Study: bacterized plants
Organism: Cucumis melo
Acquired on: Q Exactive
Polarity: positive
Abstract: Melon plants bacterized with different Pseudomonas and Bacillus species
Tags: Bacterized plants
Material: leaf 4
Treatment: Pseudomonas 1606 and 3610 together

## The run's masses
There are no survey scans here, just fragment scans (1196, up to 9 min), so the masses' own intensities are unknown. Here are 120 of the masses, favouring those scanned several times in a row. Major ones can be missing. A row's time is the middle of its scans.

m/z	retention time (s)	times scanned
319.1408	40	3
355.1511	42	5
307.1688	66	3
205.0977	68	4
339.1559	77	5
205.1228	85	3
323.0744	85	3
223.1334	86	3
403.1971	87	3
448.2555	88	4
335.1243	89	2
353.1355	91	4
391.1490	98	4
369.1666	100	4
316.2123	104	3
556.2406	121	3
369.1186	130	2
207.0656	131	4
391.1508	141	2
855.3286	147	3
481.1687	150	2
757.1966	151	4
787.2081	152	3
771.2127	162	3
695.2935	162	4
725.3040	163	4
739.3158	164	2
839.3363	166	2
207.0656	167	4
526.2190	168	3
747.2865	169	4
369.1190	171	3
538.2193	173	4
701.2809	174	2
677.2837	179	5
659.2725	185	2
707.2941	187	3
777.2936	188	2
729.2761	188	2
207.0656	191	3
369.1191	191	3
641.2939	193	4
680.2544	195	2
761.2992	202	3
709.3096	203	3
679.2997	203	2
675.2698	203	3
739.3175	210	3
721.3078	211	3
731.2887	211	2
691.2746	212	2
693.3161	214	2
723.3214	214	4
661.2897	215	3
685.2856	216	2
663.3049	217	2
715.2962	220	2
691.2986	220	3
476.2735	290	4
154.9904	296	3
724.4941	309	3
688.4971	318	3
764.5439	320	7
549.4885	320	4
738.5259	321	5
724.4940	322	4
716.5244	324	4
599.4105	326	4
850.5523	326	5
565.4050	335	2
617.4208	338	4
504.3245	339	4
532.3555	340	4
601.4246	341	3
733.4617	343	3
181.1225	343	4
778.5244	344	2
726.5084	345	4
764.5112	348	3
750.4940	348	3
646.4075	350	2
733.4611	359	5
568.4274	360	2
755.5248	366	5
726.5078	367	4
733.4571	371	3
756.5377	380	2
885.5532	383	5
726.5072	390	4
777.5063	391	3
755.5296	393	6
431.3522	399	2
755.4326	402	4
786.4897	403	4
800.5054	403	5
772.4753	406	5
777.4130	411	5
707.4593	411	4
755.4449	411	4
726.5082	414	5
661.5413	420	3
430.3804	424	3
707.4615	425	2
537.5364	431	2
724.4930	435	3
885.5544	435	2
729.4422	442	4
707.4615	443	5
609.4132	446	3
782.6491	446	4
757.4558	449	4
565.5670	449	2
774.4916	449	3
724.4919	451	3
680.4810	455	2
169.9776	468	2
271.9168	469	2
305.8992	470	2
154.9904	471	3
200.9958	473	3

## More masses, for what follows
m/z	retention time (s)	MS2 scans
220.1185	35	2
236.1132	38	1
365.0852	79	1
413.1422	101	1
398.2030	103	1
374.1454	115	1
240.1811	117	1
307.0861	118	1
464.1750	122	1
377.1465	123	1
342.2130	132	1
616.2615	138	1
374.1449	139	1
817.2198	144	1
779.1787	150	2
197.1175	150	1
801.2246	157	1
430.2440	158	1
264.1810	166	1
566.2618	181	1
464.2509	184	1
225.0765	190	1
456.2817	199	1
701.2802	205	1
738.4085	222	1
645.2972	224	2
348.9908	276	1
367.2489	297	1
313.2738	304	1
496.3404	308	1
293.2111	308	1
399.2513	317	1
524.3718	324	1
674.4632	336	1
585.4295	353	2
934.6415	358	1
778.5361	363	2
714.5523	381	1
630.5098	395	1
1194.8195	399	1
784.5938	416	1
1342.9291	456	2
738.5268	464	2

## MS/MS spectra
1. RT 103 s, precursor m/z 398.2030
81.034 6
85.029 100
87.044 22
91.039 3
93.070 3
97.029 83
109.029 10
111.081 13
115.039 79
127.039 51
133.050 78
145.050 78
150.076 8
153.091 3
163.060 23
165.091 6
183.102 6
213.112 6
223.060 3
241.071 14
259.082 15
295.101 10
[M+NH4]+ of C16H28O10; a weak lead is C=C(C)CCOC1OC(COC2OCC(O)C(O)C2O)C(O)C(O)C1O or something close to it. Estimated probability 0.52. Class: Fatty Acyls.
Chance of each structure for C16H28O10 [M+NH4]+: C=C(C)CCOC1OC(COC2OCC(O)C(O)C2O)C(O)C(O)C1O: 0.08; C=C(C)CCOC1OC(COC2OC(CO)C(O)C2O)C(O)C(O)C1O: 0.05; CCC=CCOC1OC(COC2OCC(O)C(O)C2O)C(O)C(O)C1O: 0.05; not listed: 0.82
Assigned peaks: m/z 213.112 C11H17O4+; m/z 183.102 C10H15O3+; m/z 165.091 C10H13O2+; m/z 163.060 C6H11O5+; m/z 150.076 C5H12NO4+; m/z 145.050 C6H9O4+; m/z 133.050 C5H9O4+; m/z 127.039 C6H7O3+; m/z 115.039 C5H7O3+; m/z 111.081 C7H11O+; m/z 109.029 C6H5O2+; m/z 97.029 C5H5O2+; m/z 87.044 C4H7O2+; m/z 85.029 C4H5O2+; m/z 81.034 C5H5O+

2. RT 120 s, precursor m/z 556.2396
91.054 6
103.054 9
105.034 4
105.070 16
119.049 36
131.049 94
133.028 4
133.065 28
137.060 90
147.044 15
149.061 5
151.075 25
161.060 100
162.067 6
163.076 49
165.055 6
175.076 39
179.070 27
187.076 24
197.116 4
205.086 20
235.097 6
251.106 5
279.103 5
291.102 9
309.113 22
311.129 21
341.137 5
[M+NH4]+ of C26H34O12; a weak lead is COc1cc(C(OC2OC(CO)C(O)C(O)C2O)C(CO)Oc2ccc(C=CCO)cc2OC)ccc1O or something close to it. Estimated probability 0.53.
Assigned peaks: m/z 291.102 C19H15O3+; m/z 235.097 C13H15O4+; m/z 205.086 C12H13O3+; m/z 187.076 C12H11O2+; m/z 179.070 C10H11O3+; m/z 175.076 C11H11O2+; m/z 165.055 C9H9O3+; m/z 163.076 C10H11O2+; m/z 161.060 C10H9O2+; m/z 151.075 C9H11O2+; m/z 149.061 C9H9O2+; m/z 147.044 C9H7O2+; m/z 137.060 C8H9O2+; m/z 133.065 C9H9O+; m/z 133.028 C8H5O2+; m/z 131.049 C9H7O+; m/z 119.049 C8H7O+; m/z 105.070 C8H9+; m/z 103.054 C8H7+; m/z 91.054 C7H7+

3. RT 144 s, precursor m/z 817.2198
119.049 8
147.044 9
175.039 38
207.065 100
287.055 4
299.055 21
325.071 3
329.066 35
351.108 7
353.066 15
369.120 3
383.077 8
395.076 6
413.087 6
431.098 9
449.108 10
[M+H]+ of C38H40O20; a weak lead is 7-O-(6-sinapoylglucosyl)isoorientin, COc1cc(C=CC(=O)OCC2OC(Oc3cc4oc(-c5ccc(O)c(O)c5)cc(=O)c4c(O)c3C3OC(CO)C(O)C(O)C3O)C(O)C(O)C2O)cc(OC)c1O or something close to it. Estimated probability 0.53. Class: Flavonoids.
Chance of each structure for C38H40O20 [M+H]+: 7-O-(6-sinapoylglucosyl)isoorientin, COc1cc(C=CC(=O)OCC2OC(Oc3cc4oc(-c5ccc(O)c(O)c5)cc(=O)c4c(O)c3C3OC(CO)C(O)C(O)C3O)C(O)C(O)C2O)cc(OC)c1O: 0.27; not listed: 0.73
Assigned peaks: m/z 449.108 C21H21O11+; m/z 431.098 C21H19O10+; m/z 413.087 C21H17O9+; m/z 395.076 C21H15O8+; m/z 383.077 C20H15O8+; m/z 353.066 C19H13O7+; m/z 351.108 C17H19O8+; m/z 329.066 C17H13O7+; m/z 299.055 C16H11O6+; m/z 207.065 C11H11O4+; m/z 175.039 C10H7O3+; m/z 147.044 C9H7O2+; m/z 119.049 C8H7O+

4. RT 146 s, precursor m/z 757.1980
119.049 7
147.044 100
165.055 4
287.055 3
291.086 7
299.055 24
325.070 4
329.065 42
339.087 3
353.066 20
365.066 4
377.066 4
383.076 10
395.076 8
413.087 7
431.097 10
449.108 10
Formula C36H36O18, ion [M+H]+. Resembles Isoorientin-2''-O-(6'''-(E)-P-coumaroyl)-glucoside (O=C(C=Cc1ccc(O)cc1)OCC1OC(OC2C(c3c(O)cc4oc(-c5ccc(O)c(O)c5)cc(=O)c4c3O)OC(CO)C(O)C2O)C(O)C(O)C1O) but not peak for peak; possibly an isomer. Class: Flavonoids.
Assigned peaks: m/z 449.108 C21H21O11+; m/z 413.087 C21H17O9+; m/z 383.076 C20H15O8+; m/z 377.066 C21H13O7+; m/z 353.066 C19H13O7+; m/z 329.065 C17H13O7+; m/z 299.055 C16H11O6+; m/z 291.086 C15H15O6+; m/z 287.055 C15H11O6+; m/z 165.055 C9H9O3+; m/z 147.044 C9H7O2+

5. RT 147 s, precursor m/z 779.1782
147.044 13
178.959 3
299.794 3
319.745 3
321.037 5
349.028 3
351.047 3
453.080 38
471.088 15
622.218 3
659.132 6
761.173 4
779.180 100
Appears at about the same time as scan 4, and together they fit one molecule, C36H36O18, as [M+H]+ there and [M+Na]+ here. From this scan alone: [M+Na]+ of C36H36O18: Isoorientin 2''-[p-coumaroyl-(->6)-glucoside], O=C(C=Cc1ccc(O)cc1)OCC1OC(OC2C(c3c(O)cc4oc(-c5ccc(O)c(O)c5)cc(=O)c4c3O)OC(CO)C(O)C2O)C(O)C(O)C1O, or an isomer much like it. Estimated probability 0.95. Class: Flavonoids.
Chance of each structure for C36H36O18 [M+Na]+: Isoorientin 2''-[p-coumaroyl-(->6)-glucoside], O=C(C=Cc1ccc(O)cc1)OCC1OC(OC2C(c3c(O)cc4oc(-c5ccc(O)c(O)c5)cc(=O)c4c3O)OC(CO)C(O)C2O)C(O)C(O)C1O: 0.25; not listed: 0.75
Assigned peaks: m/z 779.180 C36H36NaO18+ precursor; m/z 453.080 C21H18NaO10+; m/z 351.047 C17H12NaO7+; m/z 321.037 C16H10NaO6+; m/z 147.044 C9H7O2+

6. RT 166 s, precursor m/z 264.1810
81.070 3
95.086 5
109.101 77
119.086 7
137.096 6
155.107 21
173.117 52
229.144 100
Tentatively the lipid MG 9:1;O (C12H22O5, [M+NH4]+). Estimated probability 0.57.
Assigned peaks: m/z 229.144 C12H21O4+; m/z 173.117 C9H17O3+; m/z 155.107 C9H15O2+; m/z 137.096 C9H13O+; m/z 119.086 C9H11+; m/z 109.101 C8H13+; m/z 95.086 C7H11+

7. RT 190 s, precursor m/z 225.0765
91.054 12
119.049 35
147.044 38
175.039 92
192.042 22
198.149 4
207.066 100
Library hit: Sinapic acid; C11H12O5; [M+H]+; COc1cc(C=CC(=O)O)cc(OC)c1O. Isomers are not excluded. Belongs to Phenylpropanoids and polyketides > Cinnamic acids and derivatives.
Assigned peaks: m/z 207.066 C11H11O4+; m/z 192.042 C10H8O4+•; m/z 175.039 C10H7O3+; m/z 147.044 C9H7O2+ coumaroyl acylium; m/z 119.049 C8H7O+; m/z 91.054 C7H7+ benzyl/tropylium

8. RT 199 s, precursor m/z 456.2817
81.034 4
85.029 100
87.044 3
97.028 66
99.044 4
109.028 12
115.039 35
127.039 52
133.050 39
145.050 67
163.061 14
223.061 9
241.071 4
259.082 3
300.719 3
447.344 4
[M+NH4]+ of C20H38O10; a weak lead is CCCCCCCCOC1OC(COC2OC(C)C(O)C(O)C2O)C(O)C(O)C1O or something close to it. Estimated probability 0.52. Class: Fatty Acyls.
Assigned peaks: m/z 223.061 C11H11O5+; m/z 163.061 C6H11O5+; m/z 145.050 C6H9O4+; m/z 133.050 C5H9O4+; m/z 127.039 C6H7O3+; m/z 115.039 C5H7O3+; m/z 109.028 C6H5O2+; m/z 97.028 C5H5O2+; m/z 85.029 C4H5O2+

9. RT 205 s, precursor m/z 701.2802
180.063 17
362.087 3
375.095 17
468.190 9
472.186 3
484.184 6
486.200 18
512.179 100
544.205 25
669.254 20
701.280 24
[M+Na]+ of C35H42N4O10; best candidate, uncertain: Hv-NCC-1, COC(=O)C1C(=O)c2c([nH]c(Cc3[nH]c(C=O)c(C)c3CCO)c2C)C1c1[nH]c(CC2NC(=O)C(C(O)CO)=C2C)c(C)c1CCC(=O)O. Estimated probability 0.52.
Chance of each structure for C35H42N4O10 [M+Na]+: Hv-NCC-1, COC(=O)C1C(=O)c2c([nH]c(Cc3[nH]c(C=O)c(C)c3CCO)c2C)C1c1[nH]c(CC2NC(=O)C(C(O)CO)=C2C)c(C)c1CCC(=O)O: 0.52; not listed: 0.48
Assigned peaks: m/z 701.280 C35H42N4NaO10+ precursor; m/z 669.254 C34H38N4NaO9+; m/z 544.205 C28H31N3NaO7+; m/z 512.179 C27H27N3NaO6+; m/z 486.200 C26H29N3NaO5+; m/z 484.184 C26H27N3NaO5+; m/z 468.190 C26H27N3NaO4+; m/z 375.095 C19H16N2NaO5+; m/z 180.063 C7H11NNaO3+

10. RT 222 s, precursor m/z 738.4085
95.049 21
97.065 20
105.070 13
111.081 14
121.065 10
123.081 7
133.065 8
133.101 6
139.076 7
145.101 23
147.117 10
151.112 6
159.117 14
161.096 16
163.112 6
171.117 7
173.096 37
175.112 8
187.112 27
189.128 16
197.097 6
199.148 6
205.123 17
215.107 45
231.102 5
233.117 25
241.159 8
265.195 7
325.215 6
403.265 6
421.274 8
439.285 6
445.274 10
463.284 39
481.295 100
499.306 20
[M+NH4]+ of C38H56O13. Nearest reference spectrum Cucurbitacin B 2-O-beta-D-glucoside, CC(=O)OC(C)(C)C=CC(=O)C(C)(O)C1C(O)CC2(C)C3CC=C4C(CC(OC5OC(CO)C(O)C(O)C5O)C(=O)C4(C)C)C3(C)C(=O)CC12C; the fit is partial, so an isomer is as likely. Class: Steroids and steroid derivatives.
Assigned peaks: m/z 481.295 C30H41O5+; m/z 421.274 C28H37O3+; m/z 265.195 C20H25+; m/z 241.159 C17H21O+; m/z 231.102 C14H15O3+; m/z 199.148 C15H19+; m/z 189.128 C13H17O+; m/z 187.112 C13H15O+; m/z 175.112 C12H15O+; m/z 171.117 C13H15+; m/z 163.112 C11H15O+; m/z 161.096 C11H13O+; m/z 159.117 C12H15+; m/z 151.112 C10H15O+; m/z 147.117 C11H15+; m/z 145.101 C11H13+; m/z 139.076 C8H11O2+; m/z 133.101 C10H13+; m/z 123.081 C8H11O+; m/z 111.081 C7H11O+; m/z 97.065 C6H9O+; m/z 95.049 C6H7O+

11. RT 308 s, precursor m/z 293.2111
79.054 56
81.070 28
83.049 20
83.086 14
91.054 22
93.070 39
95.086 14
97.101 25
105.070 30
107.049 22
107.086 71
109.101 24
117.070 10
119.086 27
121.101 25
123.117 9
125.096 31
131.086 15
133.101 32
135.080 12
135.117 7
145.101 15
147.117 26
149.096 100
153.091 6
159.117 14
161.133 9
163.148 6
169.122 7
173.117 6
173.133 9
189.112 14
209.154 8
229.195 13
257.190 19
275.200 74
Tentatively the lipid FA 18:4;O (C18H28O3, [M+H]+). Estimated probability 0.54.
Assigned peaks: m/z 275.200 C18H27O2+; m/z 257.190 C18H25O+; m/z 229.195 C17H25+; m/z 209.154 C13H21O2+; m/z 173.133 C13H17+; m/z 173.117 C9H17O3+; m/z 169.122 C10H17O2+; m/z 163.148 C12H19+; m/z 161.133 C12H17+; m/z 159.117 C12H15+; m/z 153.091 C9H13O2+; m/z 149.096 C10H13O+; m/z 147.117 C11H15+; m/z 145.101 C11H13+; m/z 135.117 C10H15+; m/z 135.080 C9H11O+; m/z 133.101 C10H13+; m/z 131.086 C10H11+; m/z 125.096 C8H13O+; m/z 123.117 C9H15+; m/z 121.101 C9H13+; m/z 119.086 C9H11+; m/z 117.070 C9H9+; m/z 109.101 C8H13+; m/z 107.086 C8H11+; m/z 107.049 C7H7O+; m/z 105.070 C8H9+; m/z 97.101 C7H13+; m/z 95.086 C7H11+; m/z 93.070 C7H9+; m/z 91.054 C7H7+; m/z 83.086 C6H11+; m/z 83.049 C5H7O+; m/z 81.070 C6H9+; m/z 79.054 C6H7+

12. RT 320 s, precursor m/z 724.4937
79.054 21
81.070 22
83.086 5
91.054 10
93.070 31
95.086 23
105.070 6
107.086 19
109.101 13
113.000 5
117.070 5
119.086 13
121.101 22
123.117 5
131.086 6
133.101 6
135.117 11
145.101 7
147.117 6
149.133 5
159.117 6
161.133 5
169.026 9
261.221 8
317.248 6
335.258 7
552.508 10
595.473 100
Likely CCC=CCC=CCC=CCCCCCCCC(=O)OCC(COP(=O)(O)OC)OC(=O)CCCCCCCC=CCC=CCC=CCC or a close isomer (C40H67O8P, [M+NH4]+). Estimated probability 0.81.
Assigned peaks: m/z 595.473 C39H63O4+; m/z 335.258 C21H35O3+; m/z 317.248 C21H33O2+; m/z 261.221 C18H29O+; m/z 169.026 C4H10O5P+; m/z 161.133 C12H17+; m/z 159.117 C12H15+; m/z 149.133 C11H17+; m/z 147.117 C11H15+; m/z 145.101 C11H13+; m/z 135.117 C10H15+; m/z 133.101 C10H13+; m/z 131.086 C10H11+; m/z 123.117 C9H15+; m/z 121.101 C9H13+; m/z 119.086 C9H11+; m/z 117.070 C9H9+; m/z 113.000 CH6O4P+; m/z 109.101 C8H13+; m/z 107.086 C8H11+; m/z 105.070 C8H9+; m/z 95.086 C7H11+; m/z 93.070 C7H9+; m/z 91.054 C7H7+; m/z 83.086 C6H11+; m/z 81.070 C6H9+; m/z 79.054 C6H7+

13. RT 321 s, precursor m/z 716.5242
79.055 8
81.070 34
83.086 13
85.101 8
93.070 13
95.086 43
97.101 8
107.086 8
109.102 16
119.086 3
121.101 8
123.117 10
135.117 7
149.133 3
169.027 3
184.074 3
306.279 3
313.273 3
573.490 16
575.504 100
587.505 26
phosphatidylethanolamine; PE 34:2; C39H74NO8P; [M+H]+. Only the total of carbons and double bonds is known.
Assigned peaks: m/z 587.505 C38H67O4+; m/z 575.504 C37H67O4+; m/z 573.490 C37H65O4+; m/z 135.117 C10H15+; m/z 123.117 C9H15+; m/z 121.101 C9H13+; m/z 109.102 C8H13+; m/z 107.086 C8H11+; m/z 97.101 C7H13+; m/z 95.086 C7H11+; m/z 93.070 C7H9+; m/z 85.101 C6H13+; m/z 83.086 C6H11+; m/z 81.070 C6H9+; m/z 79.055 C6H7+

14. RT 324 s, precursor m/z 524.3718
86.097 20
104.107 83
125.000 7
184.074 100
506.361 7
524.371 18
LPC 18:0, C26H54NO7P, [M+H]+; lysophosphatidylcholine by its class-specific fragments. Branching and the place of the chain on the backbone are not determined.
Assigned peaks: m/z 524.371 C26H55NO7P+ precursor; m/z 506.361 C26H53NO6P+; m/z 184.074 C5H15NO4P+; m/z 125.000 C2H6O4P+; m/z 104.107 C5H14NO+; m/z 86.097 C5H12N+

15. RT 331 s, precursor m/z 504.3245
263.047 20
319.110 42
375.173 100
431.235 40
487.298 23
[M+NH4]+ of C29H43O4P; best candidate, uncertain: CC(C)(C)c1cc2c(c(C(C)(C)C)c1)OP(=O)(O)Oc1c(cc(C(C)(C)C)cc1C(C)(C)C)C2. Estimated probability 0.63.
Chance of each structure for C29H43O4P [M+NH4]+: CC(C)(C)c1cc2c(c(C(C)(C)C)c1)OP(=O)(O)Oc1c(cc(C(C)(C)C)cc1C(C)(C)C)C2: 0.63; not listed: 0.37
Assigned peaks: m/z 487.298 C29H44O4P+; m/z 431.235 C25H36O4P+; m/z 375.173 C21H28O4P+; m/z 319.110 C17H20O4P+; m/z 263.047 C13H12O4P+

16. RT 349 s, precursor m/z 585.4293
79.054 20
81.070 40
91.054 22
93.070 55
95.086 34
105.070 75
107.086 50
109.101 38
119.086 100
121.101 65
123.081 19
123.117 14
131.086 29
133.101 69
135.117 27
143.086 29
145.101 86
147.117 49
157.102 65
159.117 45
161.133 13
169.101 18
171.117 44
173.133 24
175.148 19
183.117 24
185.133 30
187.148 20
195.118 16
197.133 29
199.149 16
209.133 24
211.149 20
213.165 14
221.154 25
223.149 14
[M+H]+, C40H56O3, O1C2(C)CC(O)CC(C)(C)C12C=CC(C)=CC=CC(C)=CC=CC=C(C)C=CC=C(C)C=CC1=C(C)CC(O)CC1(C)C, Antheraxanthin [level 2] Stereochemistry is not determined. Compound class: Lipids and lipid-like molecules / Prenol lipids.
Assigned peaks: m/z 223.149 C17H19+; m/z 221.154 C14H21O2+ from *C=C(C)C=CC12OC1(C)CC(O)CC2(C)C; m/z 211.149 C16H19+; m/z 209.133 C16H17+; m/z 199.149 C15H19+; m/z 197.133 C15H17+; m/z 195.118 C15H15+; m/z 187.148 C14H19+; m/z 185.133 C14H17+; m/z 183.117 C14H15+; m/z 175.148 C13H19+; m/z 173.133 C13H17+; m/z 171.117 C13H15+; m/z 169.101 C13H13+; m/z 161.133 C12H17+; m/z 159.117 C12H15+; m/z 157.102 C12H13+; m/z 147.117 C11H15+; m/z 145.101 C11H13+; m/z 143.086 C11H11+; m/z 135.117 C10H15+; m/z 133.101 C10H13+; m/z 131.086 C10H11+; m/z 123.081 C8H11O+; m/z 121.101 C9H13+; m/z 119.086 C9H11+; m/z 109.101 C8H13+; m/z 107.086 C8H11+; m/z 105.070 C8H9+; m/z 95.086 C7H11+; m/z 93.070 C7H9+

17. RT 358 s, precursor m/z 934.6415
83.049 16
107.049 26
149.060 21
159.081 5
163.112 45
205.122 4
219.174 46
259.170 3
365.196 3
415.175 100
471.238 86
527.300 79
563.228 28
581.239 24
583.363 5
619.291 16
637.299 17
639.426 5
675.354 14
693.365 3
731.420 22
Likely CC(C)(C)c1cc(CCC(=O)OCC(CO)(COC(=O)CCc2cc(C(C)(C)C)c(O)c(C(C)(C)C)c2)COC(=O)CCc2cc(C(C)(C)C)c(O)c(C(C)(C)C)c2)cc(C(C)(C)C)c1O (C56H84O10, [M+NH4]+). Estimated probability 0.74.
Chance of each structure for C56H84O10 [M+NH4]+: CC(C)(C)c1cc(CCC(=O)OCC(CO)(COC(=O)CCc2cc(C(C)(C)C)c(O)c(C(C)(C)C)c2)COC(=O)CCc2cc(C(C)(C)C)c(O)c(C(C)(C)C)c2)cc(C(C)(C)C)c1O: 0.74; not listed: 0.26
Assigned peaks: m/z 639.426 C39H59O7+; m/z 583.363 C35H51O7+; m/z 581.239 C32H37O10+; m/z 527.300 C31H43O7+; m/z 471.238 C27H35O7+; m/z 415.175 C23H27O7+; m/z 219.174 C15H23O+ from *Cc1cc(C(C)(C)C)c(O)c(C(C)(C)C)c1; m/z 163.112 C11H15O+; m/z 159.081 C11H11O+; m/z 149.060 C9H9O2+; m/z 107.049 C7H7O+ hydroxybenzyl; m/z 83.049 C5H7O+

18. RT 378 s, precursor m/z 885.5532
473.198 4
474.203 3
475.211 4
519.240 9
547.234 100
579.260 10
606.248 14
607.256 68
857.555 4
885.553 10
[M+H]+ of C55H72N4O6; a weak lead is Pheophytin-b, C=Cc1c(C)c2cc3nc(c4c5[nH]c(cc6nc(cc1[nH]2)C(C=O)=C6CC)c(C)c5C(=O)C4C(=O)OC)C(CCC(=O)OCC=C(C)CCCC(C)CCCC(C)CCCC(C)C)C3C or something close to it. Estimated probability 0.67. Class: Tetrapyrroles and derivatives.
Assigned peaks: m/z 885.553 C55H73N4O6+ precursor; m/z 607.256 C35H35N4O6+; m/z 606.248 C35H34N4O6+•; m/z 579.260 C34H35N4O5+; m/z 547.234 C33H31N4O4+; m/z 519.240 C32H31N4O3+; m/z 475.211 C29H31O6+

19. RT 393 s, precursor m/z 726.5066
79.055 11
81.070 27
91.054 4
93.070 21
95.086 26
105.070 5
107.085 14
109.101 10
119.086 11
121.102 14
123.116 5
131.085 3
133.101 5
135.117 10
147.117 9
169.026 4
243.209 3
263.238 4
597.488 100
[M+NH4]+ of C40H69O8P; a weak lead is CCC=CCC=CCC=CCCCCCCCC(=O)OC(COC(=O)CCCCCCCC=CCC=CCCCCC)COP(=O)(O)OC or something close to it. Estimated probability 0.66. Class: Glycerophospholipids.
Assigned peaks: m/z 147.117 C11H15+; m/z 135.117 C10H15+; m/z 133.101 C10H13+; m/z 123.116 C9H15+; m/z 121.102 C9H13+; m/z 119.086 C9H11+; m/z 109.101 C8H13+; m/z 107.085 C8H11+; m/z 105.070 C8H9+; m/z 95.086 C7H11+; m/z 93.070 C7H9+; m/z 91.054 C7H7+; m/z 81.070 C6H9+; m/z 79.055 C6H7+

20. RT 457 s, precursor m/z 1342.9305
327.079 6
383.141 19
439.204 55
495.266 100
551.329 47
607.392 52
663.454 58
[2M+NH4]+ of C42H63O4P; best candidate, uncertain: Tris(2,4-di-tert-butylphenyl)phosphate, CC(C)(C)c1ccc(OP(=O)(Oc2ccc(C(C)(C)C)cc2C(C)(C)C)Oc2ccc(C(C)(C)C)cc2C(C)(C)C)c(C(C)(C)C)c1. This ion alone may not settle the call. Estimated probability 0.63.
Assigned peaks: m/z 495.266 C30H40O4P+; m/z 439.204 C26H32O4P+; m/z 383.141 C22H24O4P+; m/z 327.079 C18H16O4P+

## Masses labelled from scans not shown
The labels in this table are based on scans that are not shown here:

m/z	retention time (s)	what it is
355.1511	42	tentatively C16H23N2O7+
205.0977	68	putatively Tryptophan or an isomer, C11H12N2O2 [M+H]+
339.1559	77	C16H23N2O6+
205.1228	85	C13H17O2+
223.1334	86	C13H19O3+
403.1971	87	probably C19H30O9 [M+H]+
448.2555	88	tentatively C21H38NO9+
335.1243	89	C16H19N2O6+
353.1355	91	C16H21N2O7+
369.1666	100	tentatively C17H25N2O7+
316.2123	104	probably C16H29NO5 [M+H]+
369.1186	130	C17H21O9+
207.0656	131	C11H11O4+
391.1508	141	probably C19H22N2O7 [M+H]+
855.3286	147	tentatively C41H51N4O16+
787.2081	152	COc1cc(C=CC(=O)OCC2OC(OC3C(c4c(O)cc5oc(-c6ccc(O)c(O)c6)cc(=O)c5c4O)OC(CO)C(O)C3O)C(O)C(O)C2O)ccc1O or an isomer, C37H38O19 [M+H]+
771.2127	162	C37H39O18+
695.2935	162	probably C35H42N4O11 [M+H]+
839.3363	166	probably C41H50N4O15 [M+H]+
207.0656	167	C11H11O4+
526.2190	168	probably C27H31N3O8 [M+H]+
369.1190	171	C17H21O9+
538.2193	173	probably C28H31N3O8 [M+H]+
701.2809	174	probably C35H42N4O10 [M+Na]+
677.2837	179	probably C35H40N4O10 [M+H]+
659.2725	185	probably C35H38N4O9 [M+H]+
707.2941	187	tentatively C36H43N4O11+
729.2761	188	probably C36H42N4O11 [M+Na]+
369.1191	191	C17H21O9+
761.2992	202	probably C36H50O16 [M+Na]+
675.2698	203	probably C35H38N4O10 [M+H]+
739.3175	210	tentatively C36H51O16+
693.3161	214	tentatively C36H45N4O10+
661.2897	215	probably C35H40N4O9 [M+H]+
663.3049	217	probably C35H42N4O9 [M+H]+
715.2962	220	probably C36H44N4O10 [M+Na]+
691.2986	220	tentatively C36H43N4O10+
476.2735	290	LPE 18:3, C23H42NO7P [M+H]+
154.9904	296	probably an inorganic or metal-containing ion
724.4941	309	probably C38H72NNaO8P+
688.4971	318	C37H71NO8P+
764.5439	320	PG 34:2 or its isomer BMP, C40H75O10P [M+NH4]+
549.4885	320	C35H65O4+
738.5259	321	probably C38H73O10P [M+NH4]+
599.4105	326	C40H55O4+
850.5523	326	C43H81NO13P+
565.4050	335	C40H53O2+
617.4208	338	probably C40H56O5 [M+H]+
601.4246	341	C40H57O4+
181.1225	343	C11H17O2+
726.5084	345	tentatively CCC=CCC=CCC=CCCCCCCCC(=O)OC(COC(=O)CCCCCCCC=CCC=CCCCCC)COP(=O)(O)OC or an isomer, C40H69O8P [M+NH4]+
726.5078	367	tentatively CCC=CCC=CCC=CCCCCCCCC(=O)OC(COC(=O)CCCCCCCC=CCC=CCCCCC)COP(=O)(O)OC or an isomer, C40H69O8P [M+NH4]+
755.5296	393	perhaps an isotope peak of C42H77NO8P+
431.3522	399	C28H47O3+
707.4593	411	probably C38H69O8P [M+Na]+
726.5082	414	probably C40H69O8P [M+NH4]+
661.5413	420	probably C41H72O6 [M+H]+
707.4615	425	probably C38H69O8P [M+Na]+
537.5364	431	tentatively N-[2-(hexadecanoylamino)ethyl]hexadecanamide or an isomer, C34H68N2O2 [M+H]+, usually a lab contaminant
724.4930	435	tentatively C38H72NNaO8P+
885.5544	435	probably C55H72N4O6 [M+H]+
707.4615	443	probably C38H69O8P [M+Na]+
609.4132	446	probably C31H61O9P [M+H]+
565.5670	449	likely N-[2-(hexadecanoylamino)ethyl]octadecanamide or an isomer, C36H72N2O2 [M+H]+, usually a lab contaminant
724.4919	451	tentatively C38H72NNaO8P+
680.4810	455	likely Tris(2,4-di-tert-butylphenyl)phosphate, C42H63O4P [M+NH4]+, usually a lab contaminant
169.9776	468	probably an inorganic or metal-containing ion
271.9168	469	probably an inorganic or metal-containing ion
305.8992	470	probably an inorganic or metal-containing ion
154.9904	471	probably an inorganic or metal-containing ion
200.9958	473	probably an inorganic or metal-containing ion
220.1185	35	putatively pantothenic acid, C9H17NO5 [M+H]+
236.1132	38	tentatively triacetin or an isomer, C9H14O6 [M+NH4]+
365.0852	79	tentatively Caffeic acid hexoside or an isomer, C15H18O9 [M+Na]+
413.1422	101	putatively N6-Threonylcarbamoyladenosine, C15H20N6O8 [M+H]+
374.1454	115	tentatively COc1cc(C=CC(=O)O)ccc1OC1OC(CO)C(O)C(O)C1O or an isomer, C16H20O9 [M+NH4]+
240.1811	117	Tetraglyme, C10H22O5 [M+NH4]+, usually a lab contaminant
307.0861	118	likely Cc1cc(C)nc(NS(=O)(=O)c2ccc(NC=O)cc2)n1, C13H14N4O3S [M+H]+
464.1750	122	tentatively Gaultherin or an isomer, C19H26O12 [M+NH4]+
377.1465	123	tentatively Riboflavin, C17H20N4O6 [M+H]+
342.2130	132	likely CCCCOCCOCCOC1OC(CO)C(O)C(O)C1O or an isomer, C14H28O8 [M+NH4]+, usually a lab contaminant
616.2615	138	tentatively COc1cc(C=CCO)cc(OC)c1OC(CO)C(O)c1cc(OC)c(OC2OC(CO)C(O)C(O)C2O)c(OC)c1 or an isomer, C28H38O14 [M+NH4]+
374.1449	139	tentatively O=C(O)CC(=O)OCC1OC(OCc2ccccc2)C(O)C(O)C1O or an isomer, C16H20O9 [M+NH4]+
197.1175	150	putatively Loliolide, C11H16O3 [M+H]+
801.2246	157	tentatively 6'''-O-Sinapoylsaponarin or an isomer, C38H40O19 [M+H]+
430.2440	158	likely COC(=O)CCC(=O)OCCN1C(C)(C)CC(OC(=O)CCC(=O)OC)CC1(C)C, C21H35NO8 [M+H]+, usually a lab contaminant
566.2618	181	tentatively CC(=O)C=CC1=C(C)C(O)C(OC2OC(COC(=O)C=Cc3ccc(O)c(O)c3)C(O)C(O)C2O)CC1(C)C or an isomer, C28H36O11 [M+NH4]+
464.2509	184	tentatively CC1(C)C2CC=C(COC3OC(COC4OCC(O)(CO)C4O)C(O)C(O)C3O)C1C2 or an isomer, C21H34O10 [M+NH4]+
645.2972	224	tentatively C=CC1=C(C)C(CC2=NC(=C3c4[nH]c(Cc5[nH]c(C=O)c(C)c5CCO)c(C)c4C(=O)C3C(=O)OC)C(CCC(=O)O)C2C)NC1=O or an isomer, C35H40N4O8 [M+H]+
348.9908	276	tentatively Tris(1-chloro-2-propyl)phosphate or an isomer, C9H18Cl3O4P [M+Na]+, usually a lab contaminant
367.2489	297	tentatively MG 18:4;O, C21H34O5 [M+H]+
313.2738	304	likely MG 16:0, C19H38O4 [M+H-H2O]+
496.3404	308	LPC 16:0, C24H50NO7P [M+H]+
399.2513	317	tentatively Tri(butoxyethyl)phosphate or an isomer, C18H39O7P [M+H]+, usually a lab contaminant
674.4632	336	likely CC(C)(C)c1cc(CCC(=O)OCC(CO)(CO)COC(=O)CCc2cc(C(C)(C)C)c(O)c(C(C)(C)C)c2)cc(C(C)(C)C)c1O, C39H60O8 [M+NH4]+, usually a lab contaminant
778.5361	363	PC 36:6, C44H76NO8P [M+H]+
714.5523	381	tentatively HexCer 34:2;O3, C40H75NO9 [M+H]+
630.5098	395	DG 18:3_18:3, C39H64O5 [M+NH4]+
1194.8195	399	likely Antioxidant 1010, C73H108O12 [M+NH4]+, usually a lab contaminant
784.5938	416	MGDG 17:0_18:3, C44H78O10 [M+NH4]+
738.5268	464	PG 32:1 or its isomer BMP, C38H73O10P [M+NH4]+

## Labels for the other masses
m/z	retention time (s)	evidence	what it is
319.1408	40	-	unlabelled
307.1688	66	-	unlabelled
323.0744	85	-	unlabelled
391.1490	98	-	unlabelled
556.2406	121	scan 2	tentatively COc1cc(C(OC2OC(CO)C(O)C(O)C2O)C(CO)Oc2ccc(C=CCO)cc2OC)ccc1O or an isomer, C26H34O12 [M+NH4]+
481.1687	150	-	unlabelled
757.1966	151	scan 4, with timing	tentatively Isoorientin-2''-O-(6'''-(E)-P-coumaroyl)-glucoside or an isomer, C36H36O18 [M+H]+, though it may just be [M+H]+ of the molecule that gives 779.1787 (C36H36O18)
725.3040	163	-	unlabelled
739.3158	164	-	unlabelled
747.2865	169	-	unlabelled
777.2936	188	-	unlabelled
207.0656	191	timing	probably [M+H-H2O]+ of the molecule that gives 225.0765 (putatively Sinapic acid)
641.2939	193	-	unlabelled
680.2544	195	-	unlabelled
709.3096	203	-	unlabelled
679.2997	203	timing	probably [M+H]+ of the molecule that gives 701.2802 (tentatively Hv-NCC-1)
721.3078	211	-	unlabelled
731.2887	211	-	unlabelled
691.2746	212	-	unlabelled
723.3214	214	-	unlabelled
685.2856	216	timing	probably [M+Na]+ of the molecule that gives 663.3049 (C35H42N4O9)
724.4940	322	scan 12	likely CCC=CCC=CCC=CCCCCCCCC(=O)OCC(COP(=O)(O)OC)OC(=O)CCCCCCCC=CCC=CCC=CCC or an isomer, C40H67O8P [M+NH4]+
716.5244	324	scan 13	PE 34:2, C39H74NO8P [M+H]+
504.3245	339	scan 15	tentatively CC(C)(C)c1cc2c(c(C(C)(C)C)c1)OP(=O)(O)Oc1c(cc(C(C)(C)C)cc1C(C)(C)C)C2, C29H43O4P [M+NH4]+, usually a lab contaminant
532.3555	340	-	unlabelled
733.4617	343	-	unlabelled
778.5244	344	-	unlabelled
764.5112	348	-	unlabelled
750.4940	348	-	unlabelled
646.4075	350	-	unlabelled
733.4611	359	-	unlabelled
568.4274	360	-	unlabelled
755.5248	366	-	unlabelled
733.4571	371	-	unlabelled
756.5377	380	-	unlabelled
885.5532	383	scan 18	tentatively Pheophytin-b or an isomer, C55H72N4O6 [M+H]+
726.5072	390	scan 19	tentatively CCC=CCC=CCC=CCCCCCCCC(=O)OC(COC(=O)CCCCCCCC=CCC=CCCCCC)COP(=O)(O)OC or an isomer, C40H69O8P [M+NH4]+
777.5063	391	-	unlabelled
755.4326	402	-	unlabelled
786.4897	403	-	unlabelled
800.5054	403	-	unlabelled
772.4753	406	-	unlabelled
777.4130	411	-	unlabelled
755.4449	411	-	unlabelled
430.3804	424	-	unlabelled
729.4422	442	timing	probably [M+2Na-H]+ of the molecule that gives 707.4615 (C38H69O8P)
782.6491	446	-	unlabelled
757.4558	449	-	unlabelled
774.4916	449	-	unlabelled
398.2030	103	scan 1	tentatively C=C(C)CCOC1OC(COC2OCC(O)C(O)C2O)C(O)C(O)C1O or an isomer, C16H28O10 [M+NH4]+
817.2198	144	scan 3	tentatively 7-O-(6-sinapoylglucosyl)isoorientin or an isomer, C38H40O20 [M+H]+
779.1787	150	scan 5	Isoorientin 2''-[p-coumaroyl-(->6)-glucoside] or an isomer, C36H36O18 [M+Na]+
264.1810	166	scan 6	tentatively MG 9:1;O, C12H22O5 [M+NH4]+
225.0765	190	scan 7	putatively Sinapic acid, C11H12O5 [M+H]+
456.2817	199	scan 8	tentatively CCCCCCCCOC1OC(COC2OC(C)C(O)C(O)C2O)C(O)C(O)C1O or an isomer, C20H38O10 [M+NH4]+
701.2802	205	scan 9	tentatively Hv-NCC-1, C35H42N4O10 [M+Na]+
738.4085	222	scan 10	tentatively Cucurbitacin B 2-O-beta-D-glucoside or an isomer, C38H56O13 [M+NH4]+
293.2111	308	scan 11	tentatively FA 18:4;O, C18H28O3 [M+H]+
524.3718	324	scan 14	LPC 18:0, C26H54NO7P [M+H]+
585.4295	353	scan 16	putatively Antheraxanthin, C40H56O3 [M+H]+
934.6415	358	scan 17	likely CC(C)(C)c1cc(CCC(=O)OCC(CO)(COC(=O)CCc2cc(C(C)(C)C)c(O)c(C(C)(C)C)c2)COC(=O)CCc2cc(C(C)(C)C)c(O)c(C(C)(C)C)c2)cc(C(C)(C)C)c1O, C56H84O10 [M+NH4]+, usually a lab contaminant
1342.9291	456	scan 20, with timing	probably [2M+NH4]+ of the molecule that gives 680.4810 (likely Tris(2,4-di-tert-butylphenyl)phosphate), usually a lab contaminant

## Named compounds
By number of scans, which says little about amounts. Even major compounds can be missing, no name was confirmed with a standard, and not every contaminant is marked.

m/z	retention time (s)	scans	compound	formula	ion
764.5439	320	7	PG 34:2 or its isomer BMP	C40H75O10P	[M+NH4]+
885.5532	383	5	tentatively Pheophytin-b or an isomer	C55H72N4O6	[M+H]+
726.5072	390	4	tentatively CCC=CCC=CCC=CCCCCCCCC(=O)OC(COC(=O)CCCCCCCC=CCC=CCCCCC)COP(=O)(O)OC or an isomer	C40H69O8P	[M+NH4]+
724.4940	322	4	likely CCC=CCC=CCC=CCCCCCCCC(=O)OCC(COP(=O)(O)OC)OC(=O)CCCCCCCC=CCC=CCC=CCC or an isomer	C40H67O8P	[M+NH4]+
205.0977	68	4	putatively Tryptophan or an isomer	C11H12N2O2	[M+H]+
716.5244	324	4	PE 34:2	C39H74NO8P	[M+H]+
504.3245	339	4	tentatively CC(C)(C)c1cc2c(c(C(C)(C)C)c1)OP(=O)(O)Oc1c(cc(C(C)(C)C)cc1C(C)(C)C)C2, usually a lab contaminant	C29H43O4P	[M+NH4]+
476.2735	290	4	LPE 18:3	C23H42NO7P	[M+H]+
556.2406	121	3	tentatively COc1cc(C(OC2OC(CO)C(O)C(O)C2O)C(CO)Oc2ccc(C=CCO)cc2OC)ccc1O or an isomer	C26H34O12	[M+NH4]+
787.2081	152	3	COc1cc(C=CC(=O)OCC2OC(OC3C(c4c(O)cc5oc(-c6ccc(O)c(O)c6)cc(=O)c5c4O)OC(CO)C(O)C3O)C(O)C(O)C2O)ccc1O or an isomer	C37H38O19	[M+H]+
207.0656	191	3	putatively Sinapic acid	C11H12O5	probably [M+H-H2O]+
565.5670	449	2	likely N-[2-(hexadecanoylamino)ethyl]octadecanamide or an isomer, usually a lab contaminant	C36H72N2O2	[M+H]+
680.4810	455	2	likely Tris(2,4-di-tert-butylphenyl)phosphate, usually a lab contaminant	C42H63O4P	[M+NH4]+
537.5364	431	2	tentatively N-[2-(hexadecanoylamino)ethyl]hexadecanamide or an isomer, usually a lab contaminant	C34H68N2O2	[M+H]+
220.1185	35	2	putatively pantothenic acid	C9H17NO5	[M+H]+
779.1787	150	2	Isoorientin 2''-[p-coumaroyl-(->6)-glucoside] or an isomer	C36H36O18	[M+Na]+
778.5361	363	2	PC 36:6	C44H76NO8P	[M+H]+
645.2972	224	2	tentatively C=CC1=C(C)C(CC2=NC(=C3c4[nH]c(Cc5[nH]c(C=O)c(C)c5CCO)c(C)c4C(=O)C3C(=O)OC)C(CCC(=O)O)C2C)NC1=O or an isomer	C35H40N4O8	[M+H]+
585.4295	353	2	putatively Antheraxanthin	C40H56O3	[M+H]+
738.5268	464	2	PG 32:1 or its isomer BMP	C38H73O10P	[M+NH4]+
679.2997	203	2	tentatively Hv-NCC-1	C35H42N4O10	probably [M+H]+
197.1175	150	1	putatively Loliolide	C11H16O3	[M+H]+
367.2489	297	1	tentatively MG 18:4;O	C21H34O5	[M+H]+
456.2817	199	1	tentatively CCCCCCCCOC1OC(COC2OC(C)C(O)C(O)C2O)C(O)C(O)C1O or an isomer	C20H38O10	[M+NH4]+
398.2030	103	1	tentatively C=C(C)CCOC1OC(COC2OCC(O)C(O)C2O)C(O)C(O)C1O or an isomer	C16H28O10	[M+NH4]+
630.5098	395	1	DG 18:3_18:3	C39H64O5	[M+NH4]+
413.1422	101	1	putatively N6-Threonylcarbamoyladenosine	C15H20N6O8	[M+H]+
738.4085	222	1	tentatively Cucurbitacin B 2-O-beta-D-glucoside or an isomer	C38H56O13	[M+NH4]+
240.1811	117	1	Tetraglyme, usually a lab contaminant	C10H22O5	[M+NH4]+
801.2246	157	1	tentatively 6'''-O-Sinapoylsaponarin or an isomer	C38H40O19	[M+H]+
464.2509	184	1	tentatively CC1(C)C2CC=C(COC3OC(COC4OCC(O)(CO)C4O)C(O)C(O)C3O)C1C2 or an isomer	C21H34O10	[M+NH4]+
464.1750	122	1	tentatively Gaultherin or an isomer	C19H26O12	[M+NH4]+
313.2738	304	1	likely MG 16:0	C19H38O4	[M+H-H2O]+
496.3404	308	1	LPC 16:0	C24H50NO7P	[M+H]+
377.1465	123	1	tentatively Riboflavin	C17H20N4O6	[M+H]+
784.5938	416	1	MGDG 17:0_18:3	C44H78O10	[M+NH4]+
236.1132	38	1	tentatively triacetin or an isomer	C9H14O6	[M+NH4]+
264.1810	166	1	tentatively MG 9:1;O	C12H22O5	[M+NH4]+
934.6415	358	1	likely CC(C)(C)c1cc(CCC(=O)OCC(CO)(COC(=O)CCc2cc(C(C)(C)C)c(O)c(C(C)(C)C)c2)COC(=O)CCc2cc(C(C)(C)C)c(O)c(C(C)(C)C)c2)cc(C(C)(C)C)c1O, usually a lab contaminant	C56H84O10	[M+NH4]+
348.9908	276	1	tentatively Tris(1-chloro-2-propyl)phosphate or an isomer, usually a lab contaminant	C9H18Cl3O4P	[M+Na]+
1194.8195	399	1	likely Antioxidant 1010, usually a lab contaminant	C73H108O12	[M+NH4]+
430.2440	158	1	likely COC(=O)CCC(=O)OCCN1C(C)(C)CC(OC(=O)CCC(=O)OC)CC1(C)C, usually a lab contaminant	C21H35NO8	[M+H]+
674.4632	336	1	likely CC(C)(C)c1cc(CCC(=O)OCC(CO)(CO)COC(=O)CCc2cc(C(C)(C)C)c(O)c(C(C)(C)C)c2)cc(C(C)(C)C)c1O, usually a lab contaminant	C39H60O8	[M+NH4]+
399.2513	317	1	tentatively Tri(butoxyethyl)phosphate or an isomer, usually a lab contaminant	C18H39O7P	[M+H]+
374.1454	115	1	tentatively COc1cc(C=CC(=O)O)ccc1OC1OC(CO)C(O)C(O)C1O or an isomer	C16H20O9	[M+NH4]+
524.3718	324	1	LPC 18:0	C26H54NO7P	[M+H]+
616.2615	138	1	tentatively COc1cc(C=CCO)cc(OC)c1OC(CO)C(O)c1cc(OC)c(OC2OC(CO)C(O)C(O)C2O)c(OC)c1 or an isomer	C28H38O14	[M+NH4]+
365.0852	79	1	tentatively Caffeic acid hexoside or an isomer	C15H18O9	[M+Na]+
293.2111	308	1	tentatively FA 18:4;O	C18H28O3	[M+H]+
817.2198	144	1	tentatively 7-O-(6-sinapoylglucosyl)isoorientin or an isomer	C38H40O20	[M+H]+
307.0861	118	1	likely Cc1cc(C)nc(NS(=O)(=O)c2ccc(NC=O)cc2)n1	C13H14N4O3S	[M+H]+
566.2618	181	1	tentatively CC(=O)C=CC1=C(C)C(O)C(OC2OC(COC(=O)C=Cc3ccc(O)c(O)c3)C(O)C(O)C2O)CC1(C)C or an isomer	C28H36O11	[M+NH4]+
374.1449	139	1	tentatively O=C(O)CC(=O)OCC1OC(OCc2ccccc2)C(O)C(O)C1O or an isomer	C16H20O9	[M+NH4]+
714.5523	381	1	tentatively HexCer 34:2;O3	C40H75NO9	[M+H]+
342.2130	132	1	likely CCCCOCCOCCOC1OC(CO)C(O)C(O)C1O or an isomer, usually a lab contaminant	C14H28O8	[M+NH4]+